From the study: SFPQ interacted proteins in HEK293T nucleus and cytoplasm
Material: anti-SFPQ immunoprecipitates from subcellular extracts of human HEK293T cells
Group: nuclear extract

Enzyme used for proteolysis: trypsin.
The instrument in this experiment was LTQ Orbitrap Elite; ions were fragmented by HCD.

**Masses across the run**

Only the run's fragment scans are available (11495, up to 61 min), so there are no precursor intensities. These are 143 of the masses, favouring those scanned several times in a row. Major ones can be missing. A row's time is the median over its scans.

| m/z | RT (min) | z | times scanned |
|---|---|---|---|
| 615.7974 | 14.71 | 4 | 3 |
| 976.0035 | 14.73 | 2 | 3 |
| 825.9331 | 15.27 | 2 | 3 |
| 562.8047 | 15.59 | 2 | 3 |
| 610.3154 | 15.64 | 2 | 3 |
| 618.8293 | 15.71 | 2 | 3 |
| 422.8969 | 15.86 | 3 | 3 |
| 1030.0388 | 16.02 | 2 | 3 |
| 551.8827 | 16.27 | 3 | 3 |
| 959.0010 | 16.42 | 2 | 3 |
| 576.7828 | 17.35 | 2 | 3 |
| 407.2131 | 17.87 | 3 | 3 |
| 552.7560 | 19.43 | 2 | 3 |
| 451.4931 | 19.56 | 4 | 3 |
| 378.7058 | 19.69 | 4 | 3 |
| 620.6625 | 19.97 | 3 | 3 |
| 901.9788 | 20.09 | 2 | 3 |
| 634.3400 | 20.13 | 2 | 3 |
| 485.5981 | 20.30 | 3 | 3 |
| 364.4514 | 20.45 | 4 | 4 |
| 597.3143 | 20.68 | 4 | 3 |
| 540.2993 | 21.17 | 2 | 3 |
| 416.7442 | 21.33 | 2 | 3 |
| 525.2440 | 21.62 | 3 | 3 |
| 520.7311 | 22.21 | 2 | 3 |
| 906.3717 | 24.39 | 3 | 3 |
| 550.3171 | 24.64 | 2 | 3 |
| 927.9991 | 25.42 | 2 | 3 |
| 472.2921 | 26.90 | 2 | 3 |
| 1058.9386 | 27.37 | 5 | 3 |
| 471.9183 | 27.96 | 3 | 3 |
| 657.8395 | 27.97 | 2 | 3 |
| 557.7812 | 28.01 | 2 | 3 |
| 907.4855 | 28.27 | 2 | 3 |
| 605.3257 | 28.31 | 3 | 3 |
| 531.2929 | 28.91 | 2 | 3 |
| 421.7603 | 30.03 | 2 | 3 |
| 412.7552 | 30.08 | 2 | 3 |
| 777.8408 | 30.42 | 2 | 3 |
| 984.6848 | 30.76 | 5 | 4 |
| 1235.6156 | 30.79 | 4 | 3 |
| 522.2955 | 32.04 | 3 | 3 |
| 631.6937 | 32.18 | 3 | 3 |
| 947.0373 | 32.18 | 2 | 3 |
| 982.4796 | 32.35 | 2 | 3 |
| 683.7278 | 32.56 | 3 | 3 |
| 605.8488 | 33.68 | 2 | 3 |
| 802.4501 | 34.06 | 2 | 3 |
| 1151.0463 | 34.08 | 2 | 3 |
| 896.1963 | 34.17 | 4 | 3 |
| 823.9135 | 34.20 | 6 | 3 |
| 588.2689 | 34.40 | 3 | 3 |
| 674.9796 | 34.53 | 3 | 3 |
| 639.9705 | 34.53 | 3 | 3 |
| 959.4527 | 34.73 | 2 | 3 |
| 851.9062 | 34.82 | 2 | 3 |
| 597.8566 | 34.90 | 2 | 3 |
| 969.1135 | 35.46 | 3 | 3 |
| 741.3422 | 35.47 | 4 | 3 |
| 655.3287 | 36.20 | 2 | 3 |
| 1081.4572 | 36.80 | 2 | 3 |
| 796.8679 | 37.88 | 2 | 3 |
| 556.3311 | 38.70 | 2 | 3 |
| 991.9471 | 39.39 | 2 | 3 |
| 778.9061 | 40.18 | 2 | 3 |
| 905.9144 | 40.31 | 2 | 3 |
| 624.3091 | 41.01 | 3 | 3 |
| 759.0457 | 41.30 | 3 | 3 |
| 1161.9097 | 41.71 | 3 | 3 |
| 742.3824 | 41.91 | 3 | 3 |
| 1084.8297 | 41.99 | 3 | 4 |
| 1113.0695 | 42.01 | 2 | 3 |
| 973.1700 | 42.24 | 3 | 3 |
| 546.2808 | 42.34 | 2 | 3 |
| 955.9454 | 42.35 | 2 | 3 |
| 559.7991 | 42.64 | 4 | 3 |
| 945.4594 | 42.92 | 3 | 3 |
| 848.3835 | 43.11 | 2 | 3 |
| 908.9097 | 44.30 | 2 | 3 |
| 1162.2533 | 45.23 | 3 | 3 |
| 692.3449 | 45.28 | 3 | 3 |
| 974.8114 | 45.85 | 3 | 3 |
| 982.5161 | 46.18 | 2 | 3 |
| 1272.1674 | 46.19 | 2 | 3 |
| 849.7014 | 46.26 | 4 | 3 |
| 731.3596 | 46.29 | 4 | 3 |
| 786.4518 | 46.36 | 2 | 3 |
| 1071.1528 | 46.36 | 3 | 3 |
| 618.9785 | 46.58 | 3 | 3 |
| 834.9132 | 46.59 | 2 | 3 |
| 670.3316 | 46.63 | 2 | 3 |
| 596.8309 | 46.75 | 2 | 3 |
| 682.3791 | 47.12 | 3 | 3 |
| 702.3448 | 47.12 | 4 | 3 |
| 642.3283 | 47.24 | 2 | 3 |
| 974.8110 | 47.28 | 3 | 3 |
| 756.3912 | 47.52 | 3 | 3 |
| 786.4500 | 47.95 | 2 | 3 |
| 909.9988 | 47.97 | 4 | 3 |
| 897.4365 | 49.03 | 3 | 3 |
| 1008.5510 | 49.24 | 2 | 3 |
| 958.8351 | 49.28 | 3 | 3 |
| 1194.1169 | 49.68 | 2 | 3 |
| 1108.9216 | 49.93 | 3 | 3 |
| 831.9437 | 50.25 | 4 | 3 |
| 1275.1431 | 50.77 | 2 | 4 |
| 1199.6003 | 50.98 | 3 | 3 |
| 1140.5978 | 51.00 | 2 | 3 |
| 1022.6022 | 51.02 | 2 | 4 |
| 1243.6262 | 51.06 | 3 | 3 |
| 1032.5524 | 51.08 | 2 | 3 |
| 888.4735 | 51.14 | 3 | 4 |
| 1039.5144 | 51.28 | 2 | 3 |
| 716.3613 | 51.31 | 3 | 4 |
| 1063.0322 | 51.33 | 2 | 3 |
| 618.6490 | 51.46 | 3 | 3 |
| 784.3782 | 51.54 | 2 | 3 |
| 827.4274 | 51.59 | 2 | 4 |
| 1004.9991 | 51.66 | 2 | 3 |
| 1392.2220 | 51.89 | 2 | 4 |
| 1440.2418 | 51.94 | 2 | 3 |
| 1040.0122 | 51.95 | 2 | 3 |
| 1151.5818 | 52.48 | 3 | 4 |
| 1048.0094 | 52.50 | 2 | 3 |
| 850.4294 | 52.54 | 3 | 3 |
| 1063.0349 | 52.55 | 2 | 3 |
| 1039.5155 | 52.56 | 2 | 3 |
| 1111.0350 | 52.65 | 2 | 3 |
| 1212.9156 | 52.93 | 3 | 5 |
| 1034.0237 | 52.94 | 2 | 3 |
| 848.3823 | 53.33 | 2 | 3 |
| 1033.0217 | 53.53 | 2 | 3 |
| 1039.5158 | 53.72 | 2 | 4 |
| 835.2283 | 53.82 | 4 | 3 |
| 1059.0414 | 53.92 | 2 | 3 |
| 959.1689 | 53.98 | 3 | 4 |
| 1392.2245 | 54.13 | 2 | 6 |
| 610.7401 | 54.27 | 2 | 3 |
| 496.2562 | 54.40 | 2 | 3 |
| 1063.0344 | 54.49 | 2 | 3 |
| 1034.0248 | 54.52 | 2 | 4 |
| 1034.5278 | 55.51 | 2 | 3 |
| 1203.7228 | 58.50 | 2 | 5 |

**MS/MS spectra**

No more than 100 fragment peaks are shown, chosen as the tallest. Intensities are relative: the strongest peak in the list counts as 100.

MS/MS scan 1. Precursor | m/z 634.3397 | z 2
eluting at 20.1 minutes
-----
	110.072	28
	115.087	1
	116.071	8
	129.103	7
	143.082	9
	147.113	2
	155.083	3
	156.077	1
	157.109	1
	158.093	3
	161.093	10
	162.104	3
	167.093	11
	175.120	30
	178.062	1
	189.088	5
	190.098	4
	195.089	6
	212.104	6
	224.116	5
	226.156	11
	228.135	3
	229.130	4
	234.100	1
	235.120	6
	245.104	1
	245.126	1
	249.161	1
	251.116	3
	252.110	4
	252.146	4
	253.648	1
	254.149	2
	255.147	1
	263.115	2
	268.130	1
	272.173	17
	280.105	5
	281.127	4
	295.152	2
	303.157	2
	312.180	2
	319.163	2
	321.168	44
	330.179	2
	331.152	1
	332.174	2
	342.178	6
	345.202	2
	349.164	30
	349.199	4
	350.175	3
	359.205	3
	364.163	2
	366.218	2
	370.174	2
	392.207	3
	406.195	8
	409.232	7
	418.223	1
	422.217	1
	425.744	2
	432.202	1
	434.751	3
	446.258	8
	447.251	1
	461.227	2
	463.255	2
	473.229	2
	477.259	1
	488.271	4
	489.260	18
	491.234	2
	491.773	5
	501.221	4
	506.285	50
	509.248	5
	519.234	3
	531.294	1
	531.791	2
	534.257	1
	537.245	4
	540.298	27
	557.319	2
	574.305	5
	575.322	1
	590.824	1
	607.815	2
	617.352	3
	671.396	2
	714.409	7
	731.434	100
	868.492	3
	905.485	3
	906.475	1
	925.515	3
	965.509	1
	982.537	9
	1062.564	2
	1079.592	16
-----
First choice: STPGGHPKPPHR (confidence 99%)
Source protein: Splicing factor, proline- and glutamine-rich (SFPQ, P23246)
Identified fragments:
y6: 731.434
y4: 506.285
y1: 175.120
internal PGGH: 349.164
immonium H: 110.072
y10^2: 540.298
y4-NH3: 489.260
y10: 1079.592
internal GH-CO: 167.093
internal PK: 226.156
a2: 161.093
y9: 982.537
y3: 409.232
y6-NH3: 714.409
internal PGG: 212.104
internal HP: 235.120
internal GH: 195.089
a6: 509.248
y9^2: 491.773
b2: 189.088
internal GGH: 252.110
b6: 537.245
y4-H2O: 488.271
y8: 925.515
internal PG: 155.083
y3-NH3: 392.207
y7^2: 434.751
b6-H2O: 519.234
y5-NH3: 617.352
y7: 868.492
y1-NH3: 158.093
internal PKPPH: 557.319
y10-NH3: 1062.564
y2: 312.180
internal PPH: 332.174
y2-NH3: 295.152
y6^2: 366.218
y1-H2O: 157.109
y11^2: 590.824
y9-NH3: 965.509
b3-H2O: 268.130

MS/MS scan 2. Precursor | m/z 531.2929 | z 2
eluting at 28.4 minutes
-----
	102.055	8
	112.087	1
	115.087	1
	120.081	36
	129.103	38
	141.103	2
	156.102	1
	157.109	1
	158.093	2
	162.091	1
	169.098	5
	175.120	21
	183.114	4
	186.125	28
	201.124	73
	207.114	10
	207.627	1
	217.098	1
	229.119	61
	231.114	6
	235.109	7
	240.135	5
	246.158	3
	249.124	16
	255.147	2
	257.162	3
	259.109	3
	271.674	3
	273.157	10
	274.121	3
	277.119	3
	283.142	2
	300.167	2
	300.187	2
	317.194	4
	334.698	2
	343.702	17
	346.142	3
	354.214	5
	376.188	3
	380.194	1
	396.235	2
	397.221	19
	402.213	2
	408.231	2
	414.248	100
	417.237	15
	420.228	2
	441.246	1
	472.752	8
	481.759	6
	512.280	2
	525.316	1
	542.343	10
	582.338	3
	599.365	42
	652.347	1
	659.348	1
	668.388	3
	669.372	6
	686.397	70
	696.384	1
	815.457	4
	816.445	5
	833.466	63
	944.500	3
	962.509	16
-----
First choice: VEFSGKPAAR (confidence 99%)
Source protein: Non-POU domain-containing octamer-binding protein (NONO, Q15233)
Identified fragments:
y4: 414.248
a2: 201.124
y7: 686.397
y8: 833.466
b2: 229.119
y6: 599.365
immonium F: 120.081
internal GK: 186.125
y1: 175.120
y4-NH3: 397.221
y7^2: 343.702
internal EF-CO: 249.124
y9: 962.509
y8^2: 417.237
y5: 542.343
internal FS-CO: 207.114
internal SGK: 273.157
y9-H2O^2: 472.752
immonium E: 102.055
internal FS: 235.109
y9^2: 481.759
y7-NH3: 669.372
internal GKPA: 354.214
internal PAA: 240.135
y8-NH3: 816.445
internal PA: 169.098
y3: 317.194
y8-H2O: 815.457
y5^2: 271.674
b3: 376.188
internal EF: 277.119
y9-H2O: 944.500
internal EF-H2O: 259.109
y7-H2O: 668.388
y2: 246.158
y6-NH3: 582.338
y1-NH3: 158.093
internal FSGK: 420.228
internal SGK-H2O: 255.147
y8-H2O^2: 408.231
y3-NH3: 300.167
y4-H2O: 396.235
y6^2: 300.187
internal PA-CO: 141.103
y7-H2O^2: 334.698
internal FS-H2O: 217.098
y1-H2O: 157.109
immonium R-NH3: 112.087
y5-NH3: 525.316

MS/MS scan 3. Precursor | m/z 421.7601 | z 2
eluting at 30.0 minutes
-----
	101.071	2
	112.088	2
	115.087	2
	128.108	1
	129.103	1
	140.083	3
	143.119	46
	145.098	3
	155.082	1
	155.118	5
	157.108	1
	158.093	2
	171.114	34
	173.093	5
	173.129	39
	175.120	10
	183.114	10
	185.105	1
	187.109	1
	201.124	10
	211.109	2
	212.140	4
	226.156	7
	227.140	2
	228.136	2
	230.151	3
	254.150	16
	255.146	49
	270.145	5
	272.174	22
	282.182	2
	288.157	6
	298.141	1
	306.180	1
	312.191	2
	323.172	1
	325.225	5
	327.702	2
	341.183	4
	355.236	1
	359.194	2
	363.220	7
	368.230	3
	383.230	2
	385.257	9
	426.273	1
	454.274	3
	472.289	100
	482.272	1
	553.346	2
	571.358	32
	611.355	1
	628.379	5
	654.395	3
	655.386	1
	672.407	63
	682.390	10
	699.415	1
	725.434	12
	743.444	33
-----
First choice: VATVSLPR (confidence 99%)
Source protein: Trypsin (P00761, Sus scrofa), a common contaminant
Identified fragments:
y4: 472.289
y6: 672.407
y2-NH3: 255.146
a2: 143.119
internal TV-CO: 173.129
b2: 171.114
y7: 743.444
y5: 571.358
y2: 272.174
b3-H2O: 254.150
y7-H2O: 725.434
internal TV-H2O: 183.114
internal TV: 201.124
y1: 175.120
y3: 385.257
y7-H2O^2: 363.220
internal TVS: 288.157
internal AT: 173.093
internal TVS-H2O: 270.145
y3-NH3: 368.230
y6-H2O: 654.395
internal AT-CO: 145.098
y4-H2O: 454.274
y4-NH3^2: 228.136
y1-NH3: 158.093
immonium R-NH3: 112.088
y5-H2O: 553.346
internal ATVS: 359.194
y6-H2O^2: 327.702
internal VS: 187.109
y1-H2O: 157.108
internal AT-H2O: 155.082
y6-NH3: 655.386

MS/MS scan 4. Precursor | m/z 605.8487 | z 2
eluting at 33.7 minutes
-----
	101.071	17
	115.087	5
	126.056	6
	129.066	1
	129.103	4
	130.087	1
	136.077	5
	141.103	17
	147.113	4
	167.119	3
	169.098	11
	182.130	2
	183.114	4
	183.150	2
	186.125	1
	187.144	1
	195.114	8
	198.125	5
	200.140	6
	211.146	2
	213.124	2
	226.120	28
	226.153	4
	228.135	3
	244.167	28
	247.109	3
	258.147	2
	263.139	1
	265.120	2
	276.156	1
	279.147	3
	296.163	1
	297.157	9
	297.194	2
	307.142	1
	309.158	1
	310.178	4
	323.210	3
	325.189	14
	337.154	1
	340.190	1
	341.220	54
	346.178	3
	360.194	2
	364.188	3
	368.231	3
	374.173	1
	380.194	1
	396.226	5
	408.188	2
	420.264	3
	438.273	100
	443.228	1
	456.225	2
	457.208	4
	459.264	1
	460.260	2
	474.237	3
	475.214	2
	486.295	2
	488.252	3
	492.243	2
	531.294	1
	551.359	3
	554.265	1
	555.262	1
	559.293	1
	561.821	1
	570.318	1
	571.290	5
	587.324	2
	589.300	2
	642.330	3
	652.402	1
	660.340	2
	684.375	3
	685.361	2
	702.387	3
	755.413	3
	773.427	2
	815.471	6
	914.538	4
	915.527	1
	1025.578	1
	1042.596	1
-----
First choice: APQVYTIPPPK (confidence 99%)
Identified fragments:
y4: 438.273
y3: 341.220
y2: 244.167
internal PQ: 226.120
immonium Q: 101.071
a2: 141.103
internal PQV: 325.189
b2: 169.098
b3: 297.157
internal PP: 195.114
internal QV-CO: 200.140
y7: 815.471
internal PQ-CO: 198.125
b4: 396.226
immonium Y: 136.077
y8: 914.538
y1: 147.113
y1-H2O: 129.103
b3-H2O: 279.147
y3-H2O: 323.210
internal VYT-H2O: 346.178
a4: 368.231
internal PQVY: 488.252
b6-H2O: 642.330
internal PP-CO: 167.119
internal QV: 228.135
internal YT-H2O: 247.109
y4-H2O: 420.264
internal VYT: 364.188
b7-H2O: 755.413
internal PQVYTI: 702.387
y5: 551.359
b6: 660.340
internal PQVYT: 589.300
b7: 773.427
internal IP: 211.146
internal IP-CO: 183.150
internal YT: 265.120
y9: 1042.596
y6: 652.402
y1-NH3: 130.087
internal VY: 263.139
b5: 559.293
a5: 531.294
y10-NH3^2: 561.821
y9-NH3: 1025.578

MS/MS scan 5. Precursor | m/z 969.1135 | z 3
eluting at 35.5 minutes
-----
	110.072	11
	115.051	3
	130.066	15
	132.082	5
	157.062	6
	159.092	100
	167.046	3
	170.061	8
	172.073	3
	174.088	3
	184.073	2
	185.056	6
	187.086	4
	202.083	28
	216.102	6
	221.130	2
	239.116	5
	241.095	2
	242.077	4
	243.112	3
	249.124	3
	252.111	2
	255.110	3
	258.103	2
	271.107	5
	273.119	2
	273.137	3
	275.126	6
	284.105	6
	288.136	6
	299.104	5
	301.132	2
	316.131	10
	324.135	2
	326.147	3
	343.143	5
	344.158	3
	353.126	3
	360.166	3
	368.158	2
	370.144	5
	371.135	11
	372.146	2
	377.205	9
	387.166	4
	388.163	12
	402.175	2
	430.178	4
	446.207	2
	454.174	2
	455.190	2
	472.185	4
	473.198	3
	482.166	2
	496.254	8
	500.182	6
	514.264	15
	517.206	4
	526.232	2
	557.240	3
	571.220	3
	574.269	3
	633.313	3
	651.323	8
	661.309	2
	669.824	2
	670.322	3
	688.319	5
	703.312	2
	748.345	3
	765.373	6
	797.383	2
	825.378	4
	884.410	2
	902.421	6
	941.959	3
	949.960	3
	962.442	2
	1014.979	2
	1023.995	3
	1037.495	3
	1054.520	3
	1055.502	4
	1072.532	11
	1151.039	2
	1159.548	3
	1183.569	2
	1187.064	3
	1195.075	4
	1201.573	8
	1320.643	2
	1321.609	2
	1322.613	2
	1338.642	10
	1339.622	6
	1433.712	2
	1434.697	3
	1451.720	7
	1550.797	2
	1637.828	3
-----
First choice: SNWEAGNTFTC[+57.0215]SVLHEGLHNHHTEK (confidence 99%)
Identified fragments:
immonium W: 159.092
b2: 202.083
y2-NH3^2: 130.066
y4: 514.264
b3: 388.163
immonium H: 110.072
y9: 1072.532
b3-NH3: 371.135
internal WE: 316.131
y11: 1338.642
y3: 377.205
y5: 651.323
y4-H2O: 496.254
y10: 1201.573
y12: 1451.720
y7: 902.421
b2-NH3: 185.056
b4-NH3: 500.182
internal WE-CO: 288.136
internal HH: 275.126
y6: 765.373
internal HT: 239.116
internal WEA: 387.166
y9-NH3: 1055.502
b4: 517.206
y21^2: 1195.075
internal AGNT: 344.158
y6-NH3: 748.345
y14: 1637.828
y12-NH3: 1434.697
y4-NH3^2: 249.124
a2: 174.088
y16^2: 949.960
y11^2+i: 670.322
y20^2: 1159.548
y9-H2O: 1054.520
internal AGN: 243.112
y5-H2O: 633.313
internal NW-CO: 273.137
b5-NH3: 571.220
a3: 360.166
internal GN: 172.073
internal GNT-H2O: 255.110
y11-H2O: 1320.643
y11-NH3+i: 1322.613
y12-H2O: 1433.712
internal HTE: 368.158
y11-NH3: 1321.609
internal GNT: 273.119
y10-H2O: 1183.569
y11-NH3^2: 661.309
y7-H2O: 884.410
internal HNHH: 526.232
internal HN: 252.111
y20-NH3^2: 1151.039
internal NW: 301.132
b2-H2O: 184.073
y11^2: 669.824
y13: 1550.797
y17-NH3^2: 1014.979

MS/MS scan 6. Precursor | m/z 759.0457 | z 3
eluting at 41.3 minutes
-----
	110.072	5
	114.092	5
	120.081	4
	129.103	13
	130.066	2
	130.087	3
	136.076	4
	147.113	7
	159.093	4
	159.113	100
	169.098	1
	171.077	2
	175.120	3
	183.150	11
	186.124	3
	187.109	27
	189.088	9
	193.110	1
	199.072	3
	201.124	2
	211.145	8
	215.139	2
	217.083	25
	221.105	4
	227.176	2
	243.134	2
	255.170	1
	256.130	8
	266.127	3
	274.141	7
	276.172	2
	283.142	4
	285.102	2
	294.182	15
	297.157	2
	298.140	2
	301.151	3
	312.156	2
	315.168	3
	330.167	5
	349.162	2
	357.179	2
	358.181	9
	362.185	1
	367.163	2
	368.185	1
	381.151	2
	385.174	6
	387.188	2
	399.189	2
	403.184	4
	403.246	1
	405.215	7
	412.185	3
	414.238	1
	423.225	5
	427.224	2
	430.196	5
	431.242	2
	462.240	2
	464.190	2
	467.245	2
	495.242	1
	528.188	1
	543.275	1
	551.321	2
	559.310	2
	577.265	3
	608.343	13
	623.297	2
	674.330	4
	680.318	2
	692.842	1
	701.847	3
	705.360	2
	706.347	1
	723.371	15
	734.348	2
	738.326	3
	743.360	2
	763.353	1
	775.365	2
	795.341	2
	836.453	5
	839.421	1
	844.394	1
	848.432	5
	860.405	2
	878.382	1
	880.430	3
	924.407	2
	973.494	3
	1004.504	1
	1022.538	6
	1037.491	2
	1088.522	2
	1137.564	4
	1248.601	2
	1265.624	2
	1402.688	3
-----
First choice: SVSELPIM[+15.9949]HQDWLN[+0.9840]GKEFK (confidence 95%)
Identified fragments:
a2: 159.113
b2: 187.109
internal SE: 217.083
y6: 723.371
y2: 294.182
y1-H2O: 129.103
y5: 608.343
internal LP-CO: 183.150
internal SE-CO: 189.088
internal PIM[+15.9949]: 358.181
internal LP: 211.145
b3-H2O: 256.130
y1: 147.113
y3-H2O: 405.215
b3: 274.141
b4-H2O: 385.174
y8: 1022.538
internal SEL: 330.167
y3: 423.225
y14-CH4SO^2: 848.432
internal N[+0.9840]GKE: 430.196
y7: 836.453
immonium H: 110.072
y9: 1137.564
immonium W: 159.093
immonium F: 120.081
b4: 403.184
internal PIM[+15.9949]HQD: 738.326
internal SE-H2O: 199.072
internal N[+0.9840]GK: 301.151
internal GK: 186.124
y1-NH3: 130.087
y14^2: 880.430
y11^2: 701.847
y11: 1402.688
internal HQ: 266.127
internal GKE: 315.168
y2-H2O: 276.172
internal M[+15.9949]H: 285.102
y4: 551.321
y12^2: 775.365
y10: 1265.624
y6-H2O: 705.360
y12-CH4SO^2: 743.360
internal EL-CO: 215.139
y10-NH3: 1248.601
internal HQD: 381.151
internal PIM[+15.9949]HQ: 623.297
internal SELP: 427.224
internal SEL-H2O: 312.156
internal GKEF: 462.240
internal EL: 243.134
internal GKE-H2O: 297.157
y6-NH3: 706.347
b2-H2O: 169.098
internal PIM[+15.9949]H: 495.242
y6^2: 362.185
internal M[+15.9949]HQD: 528.188
y11-H2O^2: 692.842
internal LN[+0.9840]GK: 414.238

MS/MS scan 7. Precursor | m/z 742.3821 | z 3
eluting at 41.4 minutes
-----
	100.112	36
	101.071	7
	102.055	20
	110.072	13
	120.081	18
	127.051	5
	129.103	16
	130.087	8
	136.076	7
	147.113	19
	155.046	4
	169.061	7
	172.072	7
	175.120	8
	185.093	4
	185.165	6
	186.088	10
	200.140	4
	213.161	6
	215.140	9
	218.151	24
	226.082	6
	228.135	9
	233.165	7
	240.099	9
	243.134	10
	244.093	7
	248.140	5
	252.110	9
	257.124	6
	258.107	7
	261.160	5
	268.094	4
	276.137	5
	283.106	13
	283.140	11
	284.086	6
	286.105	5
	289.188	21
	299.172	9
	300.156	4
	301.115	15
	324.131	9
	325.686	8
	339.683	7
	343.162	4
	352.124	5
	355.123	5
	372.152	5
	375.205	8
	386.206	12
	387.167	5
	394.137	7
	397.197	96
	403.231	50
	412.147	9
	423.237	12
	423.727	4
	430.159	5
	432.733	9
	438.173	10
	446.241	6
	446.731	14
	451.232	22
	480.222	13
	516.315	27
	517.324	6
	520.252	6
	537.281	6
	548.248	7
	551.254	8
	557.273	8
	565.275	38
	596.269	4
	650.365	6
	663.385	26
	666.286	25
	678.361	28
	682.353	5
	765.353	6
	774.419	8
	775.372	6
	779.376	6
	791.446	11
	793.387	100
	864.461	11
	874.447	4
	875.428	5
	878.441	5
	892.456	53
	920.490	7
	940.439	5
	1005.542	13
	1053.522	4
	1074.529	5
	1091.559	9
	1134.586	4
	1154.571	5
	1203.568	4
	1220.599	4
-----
First choice: LGEHNIEVLEGNEQFINAAK (confidence 99%)
Source protein: Serine protease 1 (PRSS1, P07477) (or a close relative)
Identified fragments:
b7: 793.387
b7^2: 397.197
b8: 892.456
y4: 403.231
y5: 516.315
y6: 663.385
y2: 218.151
y3: 289.188
immonium E: 102.055
y1: 147.113
immonium F: 120.081
y1-H2O: 129.103
internal EGN: 301.115
b8^2: 446.731
immonium H: 110.072
internal EGN-H2O: 283.106
b9: 1005.542
y4-NH3: 386.206
a8: 864.461
y7: 791.446
internal NA: 186.088
internal GEHN: 438.173
internal IE: 243.134
internal INA: 299.172
internal GEH: 324.131
internal IE-CO: 215.140
internal NI: 228.135
internal EQ-H2O: 240.099
internal HN: 252.110
y10: 1091.559
y7-NH3: 774.419
y1-NH3: 130.087
internal FIN: 375.205
b5: 551.254
internal NE: 244.093
y8: 920.490
internal GN: 172.072
internal FI-CO: 233.165
internal EQ: 258.107
immonium Q: 101.071
internal VL-CO: 185.165
internal VL: 213.161
internal NAA: 257.124
b7-H2O: 775.372
internal NE-H2O: 226.082
y10-H2O^2: 537.281
internal FINA: 446.241
internal FI: 261.160
b8-NH3: 875.428
y10-NH3: 1074.529
internal NEQ: 372.152
internal EGNE: 430.159
b5^2: 276.137
b10: 1134.586
y11: 1220.599
b8-H2O: 874.447
y2-H2O: 200.140
b3: 300.156
y11-NH3: 1203.568

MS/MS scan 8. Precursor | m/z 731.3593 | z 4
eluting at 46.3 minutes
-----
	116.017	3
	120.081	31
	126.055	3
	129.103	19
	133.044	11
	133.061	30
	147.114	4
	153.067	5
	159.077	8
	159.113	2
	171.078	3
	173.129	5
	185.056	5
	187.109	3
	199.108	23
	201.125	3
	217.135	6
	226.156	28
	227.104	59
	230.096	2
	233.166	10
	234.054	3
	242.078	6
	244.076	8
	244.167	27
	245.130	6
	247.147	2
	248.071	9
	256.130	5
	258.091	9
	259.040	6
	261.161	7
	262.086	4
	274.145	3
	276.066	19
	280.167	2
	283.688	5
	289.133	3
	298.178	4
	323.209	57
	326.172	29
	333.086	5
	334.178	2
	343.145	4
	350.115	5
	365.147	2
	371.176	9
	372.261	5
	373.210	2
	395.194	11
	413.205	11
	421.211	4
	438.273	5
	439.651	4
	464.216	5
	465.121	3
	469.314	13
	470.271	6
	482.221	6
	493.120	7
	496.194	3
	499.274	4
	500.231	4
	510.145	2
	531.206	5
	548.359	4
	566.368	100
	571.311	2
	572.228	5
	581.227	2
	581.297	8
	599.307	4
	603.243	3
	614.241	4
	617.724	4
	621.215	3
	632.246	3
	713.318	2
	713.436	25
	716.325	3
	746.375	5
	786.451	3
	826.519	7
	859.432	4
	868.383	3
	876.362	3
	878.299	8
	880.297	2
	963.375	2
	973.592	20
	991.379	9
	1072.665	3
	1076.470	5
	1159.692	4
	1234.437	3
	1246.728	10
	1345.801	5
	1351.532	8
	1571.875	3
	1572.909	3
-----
First choice: DC[+57.0215]GC[+57.0215]KPC[+57.0215]IC[+57.0215]TVPEVSSVFIFPPKPK (confidence 99%)
Identified fragments:
y5: 566.368
internal PPK: 323.209
immonium F: 120.081
internal VPE: 326.172
y2-H2O: 226.156
y2: 244.167
y6: 713.436
y8: 973.592
b2: 276.066
y1-H2O: 129.103
y4: 469.314
internal PEVS: 413.205
immonium C(cam): 133.044
y11: 1246.728
a2: 248.071
internal PC[+57.0215]I: 371.176
b8: 991.379
b7: 878.299
b11: 1351.532
b4: 493.120
y7: 826.519
y3: 372.261
internal PC[+57.0215]IC[+57.0215]: 531.206
y5^2: 283.688
b3: 333.086
y12: 1345.801
internal TVP: 298.178
internal SSVF: 421.211
internal PEVSSV: 599.307
y10: 1159.692
internal KPC[+57.0215]I: 499.274
y1: 147.114
b10-H2O^2: 617.724
b7^2: 439.651
b5: 621.215
a4: 465.121
y9: 1072.665
b8^2: 496.194
y14: 1571.875
y14^2: 786.451
internal TVP-H2O: 280.167
internal SVF: 334.178
internal VSSV: 373.210

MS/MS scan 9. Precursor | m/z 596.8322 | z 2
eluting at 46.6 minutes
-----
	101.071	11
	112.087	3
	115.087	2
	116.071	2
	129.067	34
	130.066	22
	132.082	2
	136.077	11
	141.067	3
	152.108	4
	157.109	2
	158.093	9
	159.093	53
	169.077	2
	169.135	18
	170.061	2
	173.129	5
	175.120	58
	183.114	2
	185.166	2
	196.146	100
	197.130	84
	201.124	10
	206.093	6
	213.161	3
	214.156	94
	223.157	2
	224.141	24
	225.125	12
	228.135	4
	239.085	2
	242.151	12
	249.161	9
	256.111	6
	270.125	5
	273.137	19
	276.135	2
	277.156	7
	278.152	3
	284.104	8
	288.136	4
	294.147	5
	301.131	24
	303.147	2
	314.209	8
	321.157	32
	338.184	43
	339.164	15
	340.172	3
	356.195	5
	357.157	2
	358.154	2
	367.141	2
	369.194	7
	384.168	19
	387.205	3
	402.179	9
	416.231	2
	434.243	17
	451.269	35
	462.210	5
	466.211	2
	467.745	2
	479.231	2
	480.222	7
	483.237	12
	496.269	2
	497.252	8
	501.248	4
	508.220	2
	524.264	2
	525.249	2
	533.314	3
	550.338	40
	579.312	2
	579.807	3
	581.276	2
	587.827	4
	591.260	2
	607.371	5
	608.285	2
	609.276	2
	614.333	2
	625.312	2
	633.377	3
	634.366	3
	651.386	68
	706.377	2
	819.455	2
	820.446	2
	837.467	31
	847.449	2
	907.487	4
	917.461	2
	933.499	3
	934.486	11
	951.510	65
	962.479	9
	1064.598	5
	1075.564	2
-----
First choice: QINWTVLYR (confidence 99%)
Source protein: Large ribosomal subunit protein eL24 (RPL24, P83731)
Identified fragments:
a2: 214.156
y5: 651.386
y7: 951.510
y1: 175.120
immonium W: 159.093
y2: 338.184
y4: 550.338
y3: 451.269
y2-NH3: 321.157
y6: 837.467
b2-H2O: 224.141
internal NW: 301.131
internal NW-CO: 273.137
internal NWT-H2O: 384.168
y3-NH3: 434.243
b2-NH3: 225.125
b2: 242.151
a1: 101.071
immonium Y: 136.077
y7-NH3: 934.486
internal TV: 201.124
internal LY-CO: 249.161
y1-NH3: 158.093
internal NWT: 402.179
internal TVL: 314.209
internal WTV-H2O: 369.194
internal LY: 277.156
b3: 356.195
y8: 1064.598
internal WT-H2O: 270.125
internal TV-CO: 173.129
internal WT: 288.136
internal IN: 228.135
p-H2O^2: 587.827
internal NWTV: 501.248
internal VL: 213.161
y4-NH3: 533.314
immonium R-NH3: 112.087
internal WTV: 387.205
y5-H2O: 633.377
y5-NH3: 634.366
y7-H2O: 933.499
y6-NH3: 820.446
internal VL-CO: 185.166
internal TV-H2O: 183.114
y1-H2O: 157.109
b4-NH3: 525.249
y7-NH3^2: 467.745
b4-H2O: 524.264
b5-H2O: 625.312
y6-H2O: 819.455

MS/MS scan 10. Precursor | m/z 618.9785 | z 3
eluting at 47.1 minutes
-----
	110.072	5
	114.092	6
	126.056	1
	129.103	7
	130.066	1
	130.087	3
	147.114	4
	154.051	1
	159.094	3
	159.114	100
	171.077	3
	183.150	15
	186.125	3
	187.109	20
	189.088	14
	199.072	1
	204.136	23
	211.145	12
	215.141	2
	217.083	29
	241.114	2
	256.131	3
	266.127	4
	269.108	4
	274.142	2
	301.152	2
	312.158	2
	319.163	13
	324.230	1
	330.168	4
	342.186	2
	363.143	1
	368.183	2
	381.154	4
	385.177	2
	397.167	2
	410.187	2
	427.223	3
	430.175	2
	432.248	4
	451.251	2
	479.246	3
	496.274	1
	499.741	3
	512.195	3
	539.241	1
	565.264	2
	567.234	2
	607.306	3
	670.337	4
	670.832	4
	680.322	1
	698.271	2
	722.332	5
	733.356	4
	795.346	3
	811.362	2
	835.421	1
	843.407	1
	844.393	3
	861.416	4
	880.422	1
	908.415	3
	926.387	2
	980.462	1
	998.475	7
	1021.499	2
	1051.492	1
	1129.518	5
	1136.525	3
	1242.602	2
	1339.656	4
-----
Against scan 6, this peptide measures about 420.20 Da lighter. Shared peaks include scan 6's b2, b3 and y1. Moved by the same mass, divided by the ion's charge: scan 6's y12^2 to 565.264 (y9^2 here), y14^2 to 670.337 (y11^2 here).
First choice: SVSELPIMHQDWLN[+0.9840]GK (confidence 99%)
Identified fragments:
a2: 159.114
internal SE: 217.083
y2: 204.136
b2: 187.109
internal LP-CO: 183.150
internal SE-CO: 189.088
y3: 319.163
internal LP: 211.145
y8: 998.475
y1-H2O: 129.103
internal PIMHQD: 722.332
immonium H: 110.072
y9: 1129.518
internal MH: 269.108
y1: 147.114
internal SEL: 330.168
y11^2: 670.337
y7: 861.416
internal HQD: 381.154
y4: 432.248
internal HQ: 266.127
y6: 733.356
y11: 1339.656
y2-H2O: 186.125
internal MHQD: 512.195
b3-H2O: 256.131
internal SELP: 427.223
y8^2: 499.741
y1-NH3: 130.087
internal PIMHQ: 607.306
internal PIMH: 479.246
immonium W: 159.094
y7-NH3: 844.393
internal PIM: 342.186
y9^2: 565.264
internal MHQ: 397.167
b3: 274.142
y5-NH3^2: 301.152
internal QDW: 430.175
b4-H2O: 385.177
internal MH-CO: 241.114
internal HQDW: 567.234
internal SEL-H2O: 312.158
y10: 1242.602
internal SE-H2O: 199.072
y7-H2O: 843.407
internal LPI: 324.230
y8-H2O: 980.462

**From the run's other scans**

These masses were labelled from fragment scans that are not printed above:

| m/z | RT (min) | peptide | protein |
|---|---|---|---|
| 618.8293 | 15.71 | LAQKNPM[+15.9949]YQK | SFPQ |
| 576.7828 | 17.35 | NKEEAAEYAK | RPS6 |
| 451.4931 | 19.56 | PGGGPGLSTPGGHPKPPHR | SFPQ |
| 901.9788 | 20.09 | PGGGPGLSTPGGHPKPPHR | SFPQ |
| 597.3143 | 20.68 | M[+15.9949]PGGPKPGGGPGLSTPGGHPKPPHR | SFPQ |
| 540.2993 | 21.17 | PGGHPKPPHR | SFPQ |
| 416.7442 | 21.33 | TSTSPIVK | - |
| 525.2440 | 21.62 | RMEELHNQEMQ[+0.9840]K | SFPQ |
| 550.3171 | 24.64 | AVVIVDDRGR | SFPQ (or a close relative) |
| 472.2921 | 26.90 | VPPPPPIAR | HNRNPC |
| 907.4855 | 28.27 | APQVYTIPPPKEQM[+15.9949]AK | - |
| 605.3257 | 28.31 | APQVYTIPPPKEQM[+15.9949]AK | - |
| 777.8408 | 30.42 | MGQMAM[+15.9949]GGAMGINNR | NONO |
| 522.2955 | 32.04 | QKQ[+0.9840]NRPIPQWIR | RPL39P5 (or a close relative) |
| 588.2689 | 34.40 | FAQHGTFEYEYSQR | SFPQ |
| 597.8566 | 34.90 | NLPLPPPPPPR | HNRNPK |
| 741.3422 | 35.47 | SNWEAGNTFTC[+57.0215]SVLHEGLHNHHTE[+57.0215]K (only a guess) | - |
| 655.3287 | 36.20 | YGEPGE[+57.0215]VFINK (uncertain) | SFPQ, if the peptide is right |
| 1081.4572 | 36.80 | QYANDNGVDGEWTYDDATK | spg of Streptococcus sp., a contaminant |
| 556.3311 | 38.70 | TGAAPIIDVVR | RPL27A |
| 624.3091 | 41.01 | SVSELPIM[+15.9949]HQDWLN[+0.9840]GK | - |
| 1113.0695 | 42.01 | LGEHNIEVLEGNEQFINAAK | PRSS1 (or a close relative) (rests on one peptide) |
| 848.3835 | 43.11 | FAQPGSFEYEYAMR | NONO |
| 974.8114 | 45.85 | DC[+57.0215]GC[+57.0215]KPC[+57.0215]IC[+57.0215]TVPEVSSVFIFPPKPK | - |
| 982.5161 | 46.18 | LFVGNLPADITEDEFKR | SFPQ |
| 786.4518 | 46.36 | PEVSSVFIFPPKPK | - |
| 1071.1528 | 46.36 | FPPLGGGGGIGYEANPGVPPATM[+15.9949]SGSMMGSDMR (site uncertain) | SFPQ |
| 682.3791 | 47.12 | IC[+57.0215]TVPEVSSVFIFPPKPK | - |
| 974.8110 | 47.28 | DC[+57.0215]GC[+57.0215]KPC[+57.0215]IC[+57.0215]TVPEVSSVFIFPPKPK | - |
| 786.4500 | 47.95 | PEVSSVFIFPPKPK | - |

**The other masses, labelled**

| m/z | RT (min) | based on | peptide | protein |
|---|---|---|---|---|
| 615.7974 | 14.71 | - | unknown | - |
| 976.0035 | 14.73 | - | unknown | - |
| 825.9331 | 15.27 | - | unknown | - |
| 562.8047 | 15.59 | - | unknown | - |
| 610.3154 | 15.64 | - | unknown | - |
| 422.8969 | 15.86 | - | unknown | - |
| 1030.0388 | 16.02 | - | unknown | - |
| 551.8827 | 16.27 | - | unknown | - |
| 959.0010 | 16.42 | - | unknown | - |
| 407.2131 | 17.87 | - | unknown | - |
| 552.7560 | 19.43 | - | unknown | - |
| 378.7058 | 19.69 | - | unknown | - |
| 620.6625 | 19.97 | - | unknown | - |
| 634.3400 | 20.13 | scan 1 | STPGGHPKPPHR | SFPQ |
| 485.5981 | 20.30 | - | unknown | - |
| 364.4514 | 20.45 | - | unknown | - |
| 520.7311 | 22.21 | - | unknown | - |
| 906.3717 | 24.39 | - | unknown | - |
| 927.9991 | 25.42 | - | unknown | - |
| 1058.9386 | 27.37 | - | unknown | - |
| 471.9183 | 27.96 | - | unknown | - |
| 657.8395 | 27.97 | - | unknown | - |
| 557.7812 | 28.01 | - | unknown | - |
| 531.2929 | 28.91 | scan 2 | VEFSGKPAAR | NONO |
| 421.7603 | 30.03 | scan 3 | VATVSLPR | Trypsin (P00761) of Sus scrofa, a contaminant |
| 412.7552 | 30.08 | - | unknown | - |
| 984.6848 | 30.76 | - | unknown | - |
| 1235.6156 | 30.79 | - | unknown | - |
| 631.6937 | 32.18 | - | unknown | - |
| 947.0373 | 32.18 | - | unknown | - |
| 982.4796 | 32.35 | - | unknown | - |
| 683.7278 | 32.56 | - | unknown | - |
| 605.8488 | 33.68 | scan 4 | APQVYTIPPPK | - |
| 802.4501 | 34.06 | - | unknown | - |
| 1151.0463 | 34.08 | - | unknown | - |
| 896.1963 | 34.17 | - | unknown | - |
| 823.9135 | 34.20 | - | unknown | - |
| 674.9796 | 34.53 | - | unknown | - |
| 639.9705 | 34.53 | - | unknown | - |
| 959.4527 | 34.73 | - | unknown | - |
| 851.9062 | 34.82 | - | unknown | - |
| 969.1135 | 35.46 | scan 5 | SNWEAGNTFTC[+57.0215]SVLHEGLHNHHTEK | - |
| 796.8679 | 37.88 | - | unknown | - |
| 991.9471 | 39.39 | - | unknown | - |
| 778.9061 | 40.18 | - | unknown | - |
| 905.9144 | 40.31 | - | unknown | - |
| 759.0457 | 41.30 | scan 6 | SVSELPIM[+15.9949]HQDWLN[+0.9840]GKEFK | - |
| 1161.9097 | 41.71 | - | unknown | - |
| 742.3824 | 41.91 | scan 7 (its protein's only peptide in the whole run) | LGEHNIEVLEGNEQFINAAK | PRSS1 (or a close relative) (rests on one peptide) |
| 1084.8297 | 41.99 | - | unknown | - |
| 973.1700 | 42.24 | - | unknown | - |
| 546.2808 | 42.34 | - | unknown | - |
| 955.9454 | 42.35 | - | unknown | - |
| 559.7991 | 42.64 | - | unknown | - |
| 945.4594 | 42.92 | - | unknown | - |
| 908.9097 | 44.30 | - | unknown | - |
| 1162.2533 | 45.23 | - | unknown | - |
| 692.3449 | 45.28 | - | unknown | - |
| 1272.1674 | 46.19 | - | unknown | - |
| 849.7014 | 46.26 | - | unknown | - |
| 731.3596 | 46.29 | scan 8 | DC[+57.0215]GC[+57.0215]KPC[+57.0215]IC[+57.0215]TVPEVSSVFIFPPKPK | - |
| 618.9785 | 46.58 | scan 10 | SVSELPIMHQDWLN[+0.9840]GK | - |
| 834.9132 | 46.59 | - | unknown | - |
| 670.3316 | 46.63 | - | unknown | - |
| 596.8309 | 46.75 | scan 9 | QINWTVLYR | RPL24 |
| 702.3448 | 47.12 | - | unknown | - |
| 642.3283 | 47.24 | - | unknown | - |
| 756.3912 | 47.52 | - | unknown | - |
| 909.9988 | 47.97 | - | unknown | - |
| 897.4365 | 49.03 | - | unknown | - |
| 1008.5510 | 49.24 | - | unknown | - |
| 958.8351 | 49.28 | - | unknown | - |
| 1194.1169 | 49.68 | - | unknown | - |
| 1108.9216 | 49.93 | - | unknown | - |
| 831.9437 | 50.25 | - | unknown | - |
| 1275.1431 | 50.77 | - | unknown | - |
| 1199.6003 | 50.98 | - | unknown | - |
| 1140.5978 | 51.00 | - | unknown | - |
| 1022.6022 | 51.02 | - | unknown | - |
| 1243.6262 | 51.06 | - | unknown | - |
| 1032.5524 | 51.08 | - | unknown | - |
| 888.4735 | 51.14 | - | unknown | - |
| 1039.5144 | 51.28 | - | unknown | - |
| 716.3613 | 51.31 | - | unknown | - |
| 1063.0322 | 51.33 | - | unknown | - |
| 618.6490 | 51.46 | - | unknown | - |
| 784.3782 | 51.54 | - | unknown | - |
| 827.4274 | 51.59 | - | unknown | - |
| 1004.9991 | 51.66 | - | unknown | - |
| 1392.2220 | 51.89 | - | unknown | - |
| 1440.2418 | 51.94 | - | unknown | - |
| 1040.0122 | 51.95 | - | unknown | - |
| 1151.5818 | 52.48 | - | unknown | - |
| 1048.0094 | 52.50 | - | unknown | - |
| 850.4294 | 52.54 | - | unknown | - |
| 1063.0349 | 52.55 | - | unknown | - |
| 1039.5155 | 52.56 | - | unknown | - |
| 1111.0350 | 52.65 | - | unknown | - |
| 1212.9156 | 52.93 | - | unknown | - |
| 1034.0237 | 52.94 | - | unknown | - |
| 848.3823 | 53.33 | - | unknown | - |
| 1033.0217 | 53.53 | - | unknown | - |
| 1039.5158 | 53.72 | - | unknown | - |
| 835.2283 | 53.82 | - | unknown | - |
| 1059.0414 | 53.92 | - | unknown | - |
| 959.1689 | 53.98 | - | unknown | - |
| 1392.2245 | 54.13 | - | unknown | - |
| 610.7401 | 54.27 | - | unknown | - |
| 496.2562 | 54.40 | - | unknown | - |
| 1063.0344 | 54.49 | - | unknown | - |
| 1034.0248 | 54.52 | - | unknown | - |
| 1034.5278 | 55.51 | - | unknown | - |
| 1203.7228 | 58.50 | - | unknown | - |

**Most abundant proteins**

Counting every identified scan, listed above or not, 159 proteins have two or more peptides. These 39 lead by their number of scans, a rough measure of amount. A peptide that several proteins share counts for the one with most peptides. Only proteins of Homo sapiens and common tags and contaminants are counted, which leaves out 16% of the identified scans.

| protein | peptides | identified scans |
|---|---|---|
| Splicing factor, proline- and glutamine-rich (SFPQ, P23246) | 113 | 441 |
| Non-POU domain-containing octamer-binding protein (NONO, Q15233) | 77 | 272 |
| YLP motif-containing protein 1 (YLPM1, P49750) | 71 | 107 |
| Keratin, type II cytoskeletal 1 (KRT1, P04264), a common contaminant | 40 | 70 |
| Keratin, type I cytoskeletal 9 (KRT9, P35527), a common contaminant | 35 | 58 |
| Trypsin (P00761, Sus scrofa), a common contaminant | 21 | 57 |
| Albumin (ALB, P02769, Bos taurus), a common contaminant | 41 | 56 |
| Heterogeneous nuclear ribonucleoprotein H (HNRNPH1, P31943) | 21 | 50 |
| Keratin, type I cytoskeletal 10 (KRT10, P13645), a common contaminant | 33 | 49 |
| ATP-dependent RNA helicase A (DHX9, Q08211) | 33 | 46 |
| Small ribosomal subunit protein eS6 (RPS6, P62753) | 21 | 46 |
| Probable ATP-dependent RNA helicase DDX17 (DDX17, Q92841) | 30 | 38 |
| Large ribosomal subunit protein uL15 (RPL27A, P46776) | 19 | 36 |
| Keratin, type II cytoskeletal 2 epidermal (KRT2, P35908), a common contaminant | 28 | 34 |
| Large ribosomal subunit protein eL13 (RPL13, P26373) | 17 | 34 |
| RNA-binding protein 14 (RBM14, Q96PK6) | 21 | 30 |
| RNA-binding motif protein, X chromosome (RBMX, P38159) | 24 | 29 |
| Paraspeckle component 1 (PSPC1, Q8WXF1) | 20 | 27 |
| Heterogeneous nuclear ribonucleoprotein M (HNRNPM, P52272) | 20 | 27 |
| Heterogeneous nuclear ribonucleoprotein K (HNRNPK, P61978) | 17 | 27 |
| Scaffold attachment factor B1 (SAFB, Q15424) | 21 | 26 |
| Zinc finger protein 638 (ZNF638, Q14966) | 21 | 26 |
| ATP-dependent RNA helicase DDX3X (DDX3X, O00571) | 19 | 26 |
| Large ribosomal subunit protein uL22 (RPL17, P18621) | 14 | 26 |
| Maltose/maltodextrin-binding periplasmic protein (malE, P0AEX9, Escherichia coli) | 4 | 26 |
| Interleukin enhancer-binding factor 3 (ILF3, Q12906) | 20 | 25 |
| Heterogeneous nuclear ribonucleoproteins C1/C2 (HNRNPC, P07910) | 18 | 25 |
| Large ribosomal subunit protein eL32 (RPL32, P62910) | 12 | 24 |
| Heterogeneous nuclear ribonucleoproteins A2/B1 (HNRNPA2B1, P22626) | 19 | 23 |
| Actin, cytoplasmic 2 (ACTG1, P63261) (or a close relative) | 15 | 23 |
| Large ribosomal subunit protein uL16 (RPL10, P27635) | 13 | 23 |
| Matrin-3 (MATR3, P43243) | 16 | 19 |
| DBIRD complex subunit ZNF326 (ZNF326, Q5BKZ1) | 15 | 19 |
| Collagen alpha-1(I) chain (COL1A1, P02452) | 15 | 19 |
| Heterogeneous nuclear ribonucleoprotein A3 (HNRNPA3, P51991) | 15 | 19 |
| Interleukin enhancer-binding factor 2 (ILF2, Q12905) | 14 | 19 |
| Large ribosomal subunit protein eL42 (RPL36A, P83881) | 10 | 18 |
| Immunoglobulin G-binding protein G (spg, P06654, Streptococcus sp.), a common contaminant | 9 | 18 |
| Bcl-2-associated transcription factor 1 (BCLAF1, Q9NYF8) | 15 | 17 |